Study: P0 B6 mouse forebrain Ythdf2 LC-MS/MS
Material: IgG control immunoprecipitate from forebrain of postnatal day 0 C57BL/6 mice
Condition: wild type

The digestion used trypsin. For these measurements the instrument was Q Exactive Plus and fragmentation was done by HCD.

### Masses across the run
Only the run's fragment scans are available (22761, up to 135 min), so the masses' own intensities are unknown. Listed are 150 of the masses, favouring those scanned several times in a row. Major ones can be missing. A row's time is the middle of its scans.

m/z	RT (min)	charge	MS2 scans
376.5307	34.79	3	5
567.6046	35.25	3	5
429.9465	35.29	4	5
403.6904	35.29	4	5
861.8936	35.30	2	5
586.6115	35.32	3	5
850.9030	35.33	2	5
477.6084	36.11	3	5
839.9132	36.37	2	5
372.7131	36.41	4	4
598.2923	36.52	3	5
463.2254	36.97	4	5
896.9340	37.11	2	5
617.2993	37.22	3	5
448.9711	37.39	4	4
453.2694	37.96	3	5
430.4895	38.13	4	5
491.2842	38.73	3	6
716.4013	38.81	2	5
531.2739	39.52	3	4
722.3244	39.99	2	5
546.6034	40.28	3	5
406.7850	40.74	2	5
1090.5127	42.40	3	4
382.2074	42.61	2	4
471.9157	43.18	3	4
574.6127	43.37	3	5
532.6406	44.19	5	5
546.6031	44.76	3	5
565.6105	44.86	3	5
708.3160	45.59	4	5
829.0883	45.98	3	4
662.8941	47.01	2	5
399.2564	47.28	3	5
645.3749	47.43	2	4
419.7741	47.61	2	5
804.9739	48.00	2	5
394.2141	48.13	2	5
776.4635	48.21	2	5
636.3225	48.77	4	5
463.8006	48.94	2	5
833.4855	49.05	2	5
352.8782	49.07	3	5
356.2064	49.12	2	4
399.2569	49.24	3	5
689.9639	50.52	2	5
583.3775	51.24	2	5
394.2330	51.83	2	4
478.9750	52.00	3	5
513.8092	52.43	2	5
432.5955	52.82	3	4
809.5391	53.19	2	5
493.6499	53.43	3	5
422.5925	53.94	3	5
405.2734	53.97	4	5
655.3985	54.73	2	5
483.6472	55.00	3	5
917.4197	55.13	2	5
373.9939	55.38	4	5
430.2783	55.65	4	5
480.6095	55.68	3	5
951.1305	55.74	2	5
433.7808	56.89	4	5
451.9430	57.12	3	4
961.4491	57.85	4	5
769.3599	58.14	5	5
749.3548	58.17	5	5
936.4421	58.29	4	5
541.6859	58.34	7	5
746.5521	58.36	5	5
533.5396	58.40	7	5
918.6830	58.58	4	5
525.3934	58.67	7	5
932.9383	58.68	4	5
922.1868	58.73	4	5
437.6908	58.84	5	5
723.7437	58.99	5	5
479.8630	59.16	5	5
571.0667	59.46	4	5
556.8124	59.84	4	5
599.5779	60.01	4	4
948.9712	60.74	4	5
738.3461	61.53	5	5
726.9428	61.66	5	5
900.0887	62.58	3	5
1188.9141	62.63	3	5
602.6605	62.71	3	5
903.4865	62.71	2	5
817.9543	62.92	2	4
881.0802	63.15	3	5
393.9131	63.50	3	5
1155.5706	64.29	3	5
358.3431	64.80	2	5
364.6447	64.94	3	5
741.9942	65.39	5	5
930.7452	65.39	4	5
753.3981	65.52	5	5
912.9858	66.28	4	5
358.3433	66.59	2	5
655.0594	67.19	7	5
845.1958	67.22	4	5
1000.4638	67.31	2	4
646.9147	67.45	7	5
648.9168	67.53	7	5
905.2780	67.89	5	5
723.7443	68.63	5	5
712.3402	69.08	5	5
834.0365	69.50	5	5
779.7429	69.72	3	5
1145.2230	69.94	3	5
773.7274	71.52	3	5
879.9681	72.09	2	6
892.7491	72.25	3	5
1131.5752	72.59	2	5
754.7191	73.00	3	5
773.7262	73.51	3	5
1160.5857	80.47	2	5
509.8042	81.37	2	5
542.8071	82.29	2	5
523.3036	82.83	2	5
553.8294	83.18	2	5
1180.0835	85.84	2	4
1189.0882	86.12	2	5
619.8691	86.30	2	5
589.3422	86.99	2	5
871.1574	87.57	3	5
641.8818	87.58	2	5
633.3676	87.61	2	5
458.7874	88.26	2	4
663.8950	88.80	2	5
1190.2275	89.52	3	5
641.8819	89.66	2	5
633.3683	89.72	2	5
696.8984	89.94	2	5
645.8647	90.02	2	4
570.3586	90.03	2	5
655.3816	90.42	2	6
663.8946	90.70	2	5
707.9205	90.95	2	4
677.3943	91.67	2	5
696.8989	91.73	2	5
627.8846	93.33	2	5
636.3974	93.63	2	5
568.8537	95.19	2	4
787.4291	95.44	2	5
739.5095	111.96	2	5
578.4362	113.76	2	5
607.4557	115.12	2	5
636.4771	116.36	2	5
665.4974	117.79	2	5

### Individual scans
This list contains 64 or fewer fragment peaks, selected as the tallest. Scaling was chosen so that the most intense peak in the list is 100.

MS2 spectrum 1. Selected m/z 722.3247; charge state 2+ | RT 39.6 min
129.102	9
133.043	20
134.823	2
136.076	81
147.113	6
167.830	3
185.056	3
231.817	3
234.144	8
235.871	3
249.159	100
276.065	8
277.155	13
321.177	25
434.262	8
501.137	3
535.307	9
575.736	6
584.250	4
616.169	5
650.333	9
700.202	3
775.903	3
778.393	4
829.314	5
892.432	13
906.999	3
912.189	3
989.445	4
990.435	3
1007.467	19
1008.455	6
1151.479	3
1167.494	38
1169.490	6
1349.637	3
Ions assigned: 129.102 -> y1-H2O, 133.043 -> imm C(cam), 136.076 -> imm Y, 147.113 -> y1, 234.144 -> y2, 249.159 -> a2, 276.065 -> C[+57.0215]D internal, 277.155 -> b2, 321.177 -> y3, 434.262 -> y4, 535.307 -> y5, 575.736 -> y10-NH3 2+, 584.250 -> y10 2+, 650.333 -> y6, 778.393 -> y7, 892.432 -> y8, 989.445 -> y9-H2O, 990.435 -> y9-NH3, 1007.467 -> y9, 1167.494 -> y10
Peptide call: YIC[+57.0215]DNQDTISSK (prob. 0.99)

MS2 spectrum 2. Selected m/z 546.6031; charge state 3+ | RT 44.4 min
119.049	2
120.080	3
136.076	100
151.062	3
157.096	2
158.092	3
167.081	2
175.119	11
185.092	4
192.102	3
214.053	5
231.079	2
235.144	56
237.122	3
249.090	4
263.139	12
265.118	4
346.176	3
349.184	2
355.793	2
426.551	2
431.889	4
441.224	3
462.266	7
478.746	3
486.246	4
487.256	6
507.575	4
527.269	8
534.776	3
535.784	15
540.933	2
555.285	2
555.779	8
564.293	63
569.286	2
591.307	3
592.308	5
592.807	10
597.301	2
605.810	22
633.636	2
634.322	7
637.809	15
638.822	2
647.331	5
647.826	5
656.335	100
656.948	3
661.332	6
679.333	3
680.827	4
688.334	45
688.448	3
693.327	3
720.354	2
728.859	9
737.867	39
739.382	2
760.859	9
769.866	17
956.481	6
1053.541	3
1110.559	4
Ions assigned: 136.076 -> imm Y, 158.092 -> y1-NH3, 175.119 -> y1, 231.079 -> TM[+15.9949]-H2O internal, 235.144 -> a2, 237.122 -> YT-CO internal, 249.090 -> TM[+15.9949] internal, 263.139 -> b2, 265.118 -> YT internal, 346.176 -> b3-H2O, 349.184 -> y3, 462.266 -> y4, 478.746 -> y8-NH3 2+, 487.256 -> y8 2+, 527.269 -> y9-NH3 2+, 535.784 -> y9 2+, 555.285 -> y10-H2O 2+, 555.779 -> y10-NH3 2+, 564.293 -> y10 2+, 591.307 -> y5, 605.810 -> y11-CH4SO 2+, 637.809 -> y11 2+, 656.335 -> y12-CH4SO 2+, 679.333 -> y12-H2O 2+, 688.334 -> y12 2+, 720.354 -> y6, 737.867 -> y13-CH4SO 2+, 760.859 -> y13-H2O 2+, 769.866 -> y13 2+, 956.481 -> y8-NH3, 1110.559 -> y10-NH3
Peptide call: VYTM[+15.9949]GPPREELSSR (prob. 0.99)

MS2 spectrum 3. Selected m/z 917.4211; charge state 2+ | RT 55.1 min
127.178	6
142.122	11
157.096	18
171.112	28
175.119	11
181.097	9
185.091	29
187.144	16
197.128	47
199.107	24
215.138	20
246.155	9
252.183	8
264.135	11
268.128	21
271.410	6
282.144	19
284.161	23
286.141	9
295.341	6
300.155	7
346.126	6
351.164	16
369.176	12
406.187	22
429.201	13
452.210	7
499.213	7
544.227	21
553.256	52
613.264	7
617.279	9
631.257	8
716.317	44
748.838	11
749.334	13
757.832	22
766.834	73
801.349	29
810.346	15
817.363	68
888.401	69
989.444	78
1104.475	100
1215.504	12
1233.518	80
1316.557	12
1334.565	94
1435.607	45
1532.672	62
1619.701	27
Ions assigned: 157.096 -> SP-CO internal, 171.112 -> PT-CO internal, 175.119 -> y1, 181.097 -> PT-H2O internal, 185.091 -> SP internal, 187.144 -> a2, 197.128 -> b2-H2O, 199.107 -> PT internal, 215.138 -> b2, 246.155 -> y2, 268.128 -> TSP-H2O internal, 282.144 -> PTT-H2O internal, 284.161 -> b3-H2O, 286.141 -> TSP internal, 300.155 -> PTT internal, 346.126 -> TED internal, 406.187 -> y3, 429.201 -> PTTE internal, 544.227 -> y9-NH3 2+, 553.256 -> y4, 716.317 -> y5, 757.832 -> y13-H2O 2+, 766.834 -> y13 2+, 801.349 -> y14-H2O 2+, 810.346 -> y14 2+, 817.363 -> y6, 888.401 -> y7, 989.444 -> y8, 1104.475 -> y9, 1215.504 -> y10-H2O, 1233.518 -> y10, 1316.557 -> y11-H2O, 1334.565 -> y11, 1435.607 -> y12, 1532.672 -> y13, 1619.701 -> y14
Peptide call: ITSPTTEDTATYFC[+57.0215]AR (prob. 0.99)

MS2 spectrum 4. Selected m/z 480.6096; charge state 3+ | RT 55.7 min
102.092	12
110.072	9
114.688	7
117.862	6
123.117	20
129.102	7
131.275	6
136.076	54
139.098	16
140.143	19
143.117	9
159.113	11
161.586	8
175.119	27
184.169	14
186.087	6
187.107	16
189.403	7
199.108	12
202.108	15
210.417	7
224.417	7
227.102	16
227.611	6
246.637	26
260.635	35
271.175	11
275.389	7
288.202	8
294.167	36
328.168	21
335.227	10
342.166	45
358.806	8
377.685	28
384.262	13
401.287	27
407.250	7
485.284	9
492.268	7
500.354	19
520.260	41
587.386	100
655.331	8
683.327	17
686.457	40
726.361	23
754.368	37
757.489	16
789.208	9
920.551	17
Ions assigned: 110.072 -> imm H, 136.076 -> imm Y, 175.119 -> y1, 187.107 -> b3-H2O 2+, 199.108 -> PE-CO internal, 227.102 -> PE internal, 260.635 -> b4 2+, 271.175 -> y2-NH3, 288.202 -> y2, 294.167 -> b2, 342.166 -> b5 2+, 377.685 -> b6 2+, 384.262 -> y3-NH3, 401.287 -> y3, 492.268 -> a4, 500.354 -> y4, 520.260 -> b4, 587.386 -> y5, 655.331 -> a5, 683.327 -> b5, 686.457 -> y6, 754.368 -> b6, 757.489 -> y7, 920.551 -> y8
Peptide call: RHPEYAVSVLLR (prob. 0.99)

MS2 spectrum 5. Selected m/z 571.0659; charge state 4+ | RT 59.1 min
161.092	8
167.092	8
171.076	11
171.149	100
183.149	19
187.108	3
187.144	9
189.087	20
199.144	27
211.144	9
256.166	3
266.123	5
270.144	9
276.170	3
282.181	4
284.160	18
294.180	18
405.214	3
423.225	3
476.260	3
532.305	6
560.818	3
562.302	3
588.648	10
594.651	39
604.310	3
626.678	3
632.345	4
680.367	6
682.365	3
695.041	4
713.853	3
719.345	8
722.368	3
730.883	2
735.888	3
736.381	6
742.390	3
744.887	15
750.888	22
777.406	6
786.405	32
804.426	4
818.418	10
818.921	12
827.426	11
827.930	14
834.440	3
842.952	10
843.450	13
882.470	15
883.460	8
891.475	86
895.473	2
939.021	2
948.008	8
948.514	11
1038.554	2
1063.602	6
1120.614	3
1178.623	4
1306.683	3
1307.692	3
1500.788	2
Ions assigned: 161.092 -> ST-CO internal, 171.076 -> ST-H2O internal, 171.149 -> a2, 183.149 -> LP-CO internal, 187.108 -> VS internal, 189.087 -> ST internal, 199.144 -> b2, 211.144 -> LP internal, 266.123 -> AH[+57.0215] internal, 276.170 -> y2-H2O, 282.181 -> PIA internal, 294.180 -> y2, 405.214 -> y3-H2O, 423.225 -> y3, 476.260 -> PIAH[+57.0215] internal, 532.305 -> y8 2+, 562.302 -> y13 3+, 594.651 -> y14 3+, 632.345 -> y15 3+, 695.041 -> y17 3+, 719.345 -> PIAH[+57.0215]QD internal, 750.888 -> y11 2+, 777.406 -> y12-H2O 2+, 786.405 -> y12 2+, 834.440 -> y13-NH3 2+, 842.952 -> y13 2+, 843.450 -> y13 2+ 13C, 882.470 -> y14-H2O 2+, 891.475 -> y14 2+, 948.008 -> y15 2+, 948.514 -> y15 2+ 13C, 1063.602 -> y8, 1178.623 -> y9, 1306.683 -> y10, 1307.692 -> y10 13C
Peptide call: VVSTLPIAH[+57.0215]QDWLRGKEFK (prob. 0.70)

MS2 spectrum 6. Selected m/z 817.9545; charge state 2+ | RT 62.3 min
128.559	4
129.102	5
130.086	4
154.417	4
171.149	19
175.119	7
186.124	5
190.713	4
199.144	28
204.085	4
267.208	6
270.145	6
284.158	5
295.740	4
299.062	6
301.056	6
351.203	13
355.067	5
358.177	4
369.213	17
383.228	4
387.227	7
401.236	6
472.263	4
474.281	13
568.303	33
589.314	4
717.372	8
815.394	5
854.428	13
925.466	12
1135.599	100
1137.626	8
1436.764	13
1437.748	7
Ions assigned: 171.149 -> a2, 175.119 -> y1, 199.144 -> b2, 369.213 -> b4-H2O, 387.227 -> b4, 474.281 -> y3, 568.303 -> y9 2+, 589.314 -> y4, 717.372 -> y5, 854.428 -> y6, 925.466 -> y7, 1135.599 -> y9, 1436.764 -> y12
Peptide call: VVSTLPIAHQDWLR (prob. 0.99)

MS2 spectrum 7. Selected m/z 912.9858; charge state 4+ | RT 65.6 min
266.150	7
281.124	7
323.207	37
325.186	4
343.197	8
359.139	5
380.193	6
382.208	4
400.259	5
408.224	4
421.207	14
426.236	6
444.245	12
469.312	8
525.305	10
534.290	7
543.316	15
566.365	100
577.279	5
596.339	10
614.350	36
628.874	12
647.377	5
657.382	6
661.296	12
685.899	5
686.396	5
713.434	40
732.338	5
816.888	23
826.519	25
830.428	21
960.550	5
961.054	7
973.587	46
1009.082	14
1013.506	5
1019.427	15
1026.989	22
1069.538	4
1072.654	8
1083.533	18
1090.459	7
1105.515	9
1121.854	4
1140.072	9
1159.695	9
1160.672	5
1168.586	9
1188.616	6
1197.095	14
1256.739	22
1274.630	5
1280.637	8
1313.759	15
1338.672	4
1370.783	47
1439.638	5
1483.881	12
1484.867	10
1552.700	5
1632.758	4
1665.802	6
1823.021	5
Ions assigned: 323.207 -> PPK internal, 325.186 -> b3-H2O, 343.197 -> b3, 359.139 -> PTC[+57.0215] internal, 421.207 -> PPPE internal, 426.236 -> b4-H2O, 444.245 -> b4, 469.312 -> y4, 525.305 -> b5-H2O, 534.290 -> PPPEL internal, 543.316 -> b5, 566.365 -> y5, 577.279 -> b16 3+, 596.339 -> b6-H2O, 614.350 -> b6, 628.874 -> y11 2+, 647.377 -> PPPELL internal, 657.382 -> y12 2+, 661.296 -> PSTC[+57.0215]SK internal, 685.899 -> y13 2+, 686.396 -> y13 2+ 13C, 713.434 -> y6, 816.888 -> b15 2+, 826.519 -> y7, 960.550 -> y18 2+, 961.054 -> y18 2+ 13C, 973.587 -> y8, 1009.082 -> y19 2+, 1026.989 -> b19 2+, 1072.654 -> y9, 1083.533 -> b20 2+, 1140.072 -> b21 2+, 1159.695 -> y10, 1168.586 -> b22 2+, 1197.095 -> b23 2+, 1256.739 -> y11, 1274.630 -> b12, 1313.759 -> y12, 1338.672 -> b26 2+, 1370.783 -> y13, 1632.758 -> b15
Peptide call: VDKTVAPSTC[+57.0215]SKPTC[+57.0215]PPPELLGGPSVFIFPPKPK (prob. 0.99)

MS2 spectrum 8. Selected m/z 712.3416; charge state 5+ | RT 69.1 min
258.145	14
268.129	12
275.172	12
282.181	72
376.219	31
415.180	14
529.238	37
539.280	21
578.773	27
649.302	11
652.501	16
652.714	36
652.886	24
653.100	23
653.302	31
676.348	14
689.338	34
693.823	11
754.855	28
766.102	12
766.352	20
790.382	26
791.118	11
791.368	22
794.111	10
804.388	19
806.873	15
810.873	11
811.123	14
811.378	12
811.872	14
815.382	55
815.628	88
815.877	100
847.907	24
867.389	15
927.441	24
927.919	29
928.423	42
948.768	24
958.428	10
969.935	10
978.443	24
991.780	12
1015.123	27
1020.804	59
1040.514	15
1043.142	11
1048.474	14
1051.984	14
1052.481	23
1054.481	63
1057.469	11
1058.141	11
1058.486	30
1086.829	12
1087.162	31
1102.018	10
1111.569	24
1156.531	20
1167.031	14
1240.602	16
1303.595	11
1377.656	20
Ions assigned: 258.145 -> y2-NH3, 275.172 -> y2, 282.181 -> b3-H2O, 376.219 -> y3, 415.180 -> PTSE internal, 539.280 -> y4, 652.501 -> y27 5+, 676.348 -> y5, 689.338 -> y11 2+, 754.855 -> y12 2+, 790.382 -> y6, 804.388 -> y13 2+, 847.907 -> y14 2+, 927.441 -> y7, 927.919 -> y15 2+, 928.423 -> y15 2+ 13C, 948.768 -> y23 3+, 969.935 -> y16-NH3 2+, 978.443 -> y16 2+, 991.780 -> y24 3+, 1020.804 -> y25 3+, 1040.514 -> y8, 1051.984 -> y17 2+, 1052.481 -> y17 2+ 13C, 1054.481 -> y26 3+, 1086.829 -> y27 3+, 1087.162 -> y27 3+ 13C, 1111.569 -> y9, 1240.602 -> y10, 1377.656 -> y11
Peptide call: LSVPTSEWQRGDVFTC[+57.0215]SVMHEALHNHYTQK (prob. 0.99)

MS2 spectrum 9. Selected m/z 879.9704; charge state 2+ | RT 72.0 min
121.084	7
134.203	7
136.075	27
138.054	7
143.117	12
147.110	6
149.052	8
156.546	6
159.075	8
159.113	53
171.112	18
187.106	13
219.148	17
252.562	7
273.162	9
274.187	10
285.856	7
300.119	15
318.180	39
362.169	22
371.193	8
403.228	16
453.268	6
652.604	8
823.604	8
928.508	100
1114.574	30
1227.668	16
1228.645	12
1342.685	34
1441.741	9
Ions assigned: 143.117 -> a2, 171.112 -> b2, 274.187 -> y2, 318.180 -> b3, 362.169 -> FVD internal, 403.228 -> y3, 928.508 -> y8, 1114.574 -> y9, 1227.668 -> y10, 1342.685 -> y11, 1441.741 -> y12
Peptide call: AVFVDLE[+57.0215]PTVIDEVR (prob. 0.90)

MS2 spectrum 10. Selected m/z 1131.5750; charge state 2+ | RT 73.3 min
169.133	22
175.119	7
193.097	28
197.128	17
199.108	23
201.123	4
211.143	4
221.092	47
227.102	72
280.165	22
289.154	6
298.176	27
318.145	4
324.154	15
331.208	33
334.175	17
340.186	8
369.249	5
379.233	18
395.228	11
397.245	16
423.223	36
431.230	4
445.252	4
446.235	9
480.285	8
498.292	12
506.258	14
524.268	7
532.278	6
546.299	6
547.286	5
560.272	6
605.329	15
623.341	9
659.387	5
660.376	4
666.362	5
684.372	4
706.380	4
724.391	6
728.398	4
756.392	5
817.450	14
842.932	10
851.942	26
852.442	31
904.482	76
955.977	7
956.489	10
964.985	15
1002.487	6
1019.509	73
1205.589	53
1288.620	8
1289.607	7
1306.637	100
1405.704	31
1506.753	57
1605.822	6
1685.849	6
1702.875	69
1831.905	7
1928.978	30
Ions assigned: 169.133 -> PV-CO internal, 175.119 -> y1, 193.097 -> a2, 197.128 -> PV internal, 199.108 -> PE-CO internal, 201.123 -> VT internal, 211.143 -> LP internal, 221.092 -> b2, 227.102 -> PE internal, 280.165 -> PVT-H2O internal, 298.176 -> PVT internal, 324.154 -> PEP internal, 331.208 -> y3, 334.175 -> b3, 340.186 -> LPE internal, 397.245 -> PVTV internal, 423.223 -> PEPV internal, 431.230 -> b4, 445.252 -> y4, 498.292 -> PVTVT internal, 524.268 -> PEPVT internal, 532.278 -> a5, 546.299 -> y5, 560.272 -> b5, 623.341 -> PEPVTV internal, 659.387 -> y6, 684.372 -> PVTVTW internal, 728.398 -> a7, 756.392 -> b7, 817.450 -> y8, 842.932 -> y16-H2O 2+, 851.942 -> y16 2+, 852.442 -> y16 2+ 13C, 904.482 -> y9, 955.977 -> y18-H2O 2+, 964.985 -> y18 2+, 1002.487 -> y10-NH3, 1019.509 -> y10, 1205.589 -> y11, 1288.620 -> y12-H2O, 1289.607 -> y12-NH3, 1306.637 -> y12, 1405.704 -> y13, 1506.753 -> y14, 1605.822 -> y15, 1685.849 -> y16-NH3, 1702.875 -> y16, 1831.905 -> y17, 1928.978 -> y18
Peptide call: GYLPEPVTVTWN[+0.9840]SGTLTNGVR (prob. 0.99)

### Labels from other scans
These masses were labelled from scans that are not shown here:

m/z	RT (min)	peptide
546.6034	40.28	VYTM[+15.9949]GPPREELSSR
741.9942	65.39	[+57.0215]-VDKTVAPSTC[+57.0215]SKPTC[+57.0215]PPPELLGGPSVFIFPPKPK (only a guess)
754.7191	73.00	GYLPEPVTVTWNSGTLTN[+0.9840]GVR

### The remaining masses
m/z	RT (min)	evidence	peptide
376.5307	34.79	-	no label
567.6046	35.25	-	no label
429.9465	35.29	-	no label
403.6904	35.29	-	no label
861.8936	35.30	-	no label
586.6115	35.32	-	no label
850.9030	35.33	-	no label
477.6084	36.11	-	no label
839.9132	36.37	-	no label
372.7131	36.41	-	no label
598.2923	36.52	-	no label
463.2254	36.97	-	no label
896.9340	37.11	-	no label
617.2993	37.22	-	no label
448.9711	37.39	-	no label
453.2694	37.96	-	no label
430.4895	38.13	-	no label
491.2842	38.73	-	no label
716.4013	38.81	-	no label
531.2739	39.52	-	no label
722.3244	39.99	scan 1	YIC[+57.0215]DNQDTISSK
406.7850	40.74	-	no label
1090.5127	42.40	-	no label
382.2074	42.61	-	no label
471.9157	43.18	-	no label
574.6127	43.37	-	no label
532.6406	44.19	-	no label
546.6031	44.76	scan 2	VYTM[+15.9949]GPPREELSSR
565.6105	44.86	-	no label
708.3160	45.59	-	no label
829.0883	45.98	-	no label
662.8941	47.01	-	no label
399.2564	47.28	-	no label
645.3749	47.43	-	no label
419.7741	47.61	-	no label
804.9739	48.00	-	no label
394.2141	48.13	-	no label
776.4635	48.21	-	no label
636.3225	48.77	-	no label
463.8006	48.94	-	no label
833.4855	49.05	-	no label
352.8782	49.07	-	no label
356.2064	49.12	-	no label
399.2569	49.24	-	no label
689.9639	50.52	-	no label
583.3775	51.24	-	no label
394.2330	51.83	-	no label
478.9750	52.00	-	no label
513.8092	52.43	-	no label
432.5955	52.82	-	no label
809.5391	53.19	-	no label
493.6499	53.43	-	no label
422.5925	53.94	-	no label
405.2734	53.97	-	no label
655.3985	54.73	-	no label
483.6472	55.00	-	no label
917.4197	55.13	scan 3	ITSPTTEDTATYFC[+57.0215]AR
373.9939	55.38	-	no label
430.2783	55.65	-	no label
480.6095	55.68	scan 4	RHPEYAVSVLLR
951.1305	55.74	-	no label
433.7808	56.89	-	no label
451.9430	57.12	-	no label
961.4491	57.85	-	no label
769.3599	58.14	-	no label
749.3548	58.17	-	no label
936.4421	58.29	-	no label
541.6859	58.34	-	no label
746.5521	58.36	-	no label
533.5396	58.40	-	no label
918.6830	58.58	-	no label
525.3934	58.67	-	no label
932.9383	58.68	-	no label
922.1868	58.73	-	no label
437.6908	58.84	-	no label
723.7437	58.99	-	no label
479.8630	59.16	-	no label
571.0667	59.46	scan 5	VVSTLPIAH[+57.0215]QDWLRGKEFK (uncertain)
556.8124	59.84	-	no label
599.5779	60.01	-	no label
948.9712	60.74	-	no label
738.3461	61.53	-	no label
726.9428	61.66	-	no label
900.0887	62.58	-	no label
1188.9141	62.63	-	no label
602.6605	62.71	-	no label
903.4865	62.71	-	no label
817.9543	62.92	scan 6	VVSTLPIAHQDWLR
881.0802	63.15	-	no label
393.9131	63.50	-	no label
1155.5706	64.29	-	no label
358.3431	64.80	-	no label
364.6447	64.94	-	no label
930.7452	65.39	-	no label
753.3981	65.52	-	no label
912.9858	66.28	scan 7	VDKTVAPSTC[+57.0215]SKPTC[+57.0215]PPPELLGGPSVFIFPPKPK
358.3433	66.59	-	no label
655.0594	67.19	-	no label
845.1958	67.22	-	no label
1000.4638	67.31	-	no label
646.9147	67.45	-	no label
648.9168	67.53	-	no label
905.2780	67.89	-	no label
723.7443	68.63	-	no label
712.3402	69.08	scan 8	LSVPTSEWQRGDVFTC[+57.0215]SVMHEALHNHYTQK
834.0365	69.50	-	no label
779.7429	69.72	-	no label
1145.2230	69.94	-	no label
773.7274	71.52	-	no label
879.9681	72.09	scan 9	AVFVDLE[+57.0215]PTVIDEVR
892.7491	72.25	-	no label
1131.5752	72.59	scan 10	GYLPEPVTVTWN[+0.9840]SGTLTNGVR
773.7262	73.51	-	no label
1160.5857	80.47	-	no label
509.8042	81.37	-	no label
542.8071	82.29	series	probably an ethoxylated polymer, one of a series with steps of C2H4O
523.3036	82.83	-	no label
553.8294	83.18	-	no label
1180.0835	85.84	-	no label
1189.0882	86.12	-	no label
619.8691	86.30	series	probably an ethoxylated polymer, one of a series with steps of C2H4O
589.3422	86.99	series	probably an ethoxylated polymer, one of a series with steps of C2H4O
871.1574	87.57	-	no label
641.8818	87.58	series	probably an ethoxylated polymer, one of a series with steps of C2H4O
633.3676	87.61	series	probably an ethoxylated polymer, one of a series with steps of C2H4O
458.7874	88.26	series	probably an ethoxylated polymer, one of a series with steps of C2H4O
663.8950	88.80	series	probably an ethoxylated polymer, one of a series with steps of C2H4O
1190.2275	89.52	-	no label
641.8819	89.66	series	probably an ethoxylated polymer, one of a series with steps of C2H4O
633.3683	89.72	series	probably an ethoxylated polymer, one of a series with steps of C2H4O
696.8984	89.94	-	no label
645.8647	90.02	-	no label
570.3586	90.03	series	probably an ethoxylated polymer, one of a series with steps of C2H4O
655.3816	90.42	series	probably an ethoxylated polymer, one of a series with steps of C2H4O
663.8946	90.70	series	probably an ethoxylated polymer, one of a series with steps of C2H4O
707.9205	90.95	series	probably an ethoxylated polymer, one of a series with steps of C2H4O
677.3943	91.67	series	probably an ethoxylated polymer, one of a series with steps of C2H4O
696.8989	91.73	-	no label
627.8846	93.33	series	probably an ethoxylated polymer, one of a series with steps of C2H4O
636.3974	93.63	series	probably an ethoxylated polymer, one of a series with steps of C2H4O
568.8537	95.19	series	probably an ethoxylated polymer, one of a series with steps of C2H4O
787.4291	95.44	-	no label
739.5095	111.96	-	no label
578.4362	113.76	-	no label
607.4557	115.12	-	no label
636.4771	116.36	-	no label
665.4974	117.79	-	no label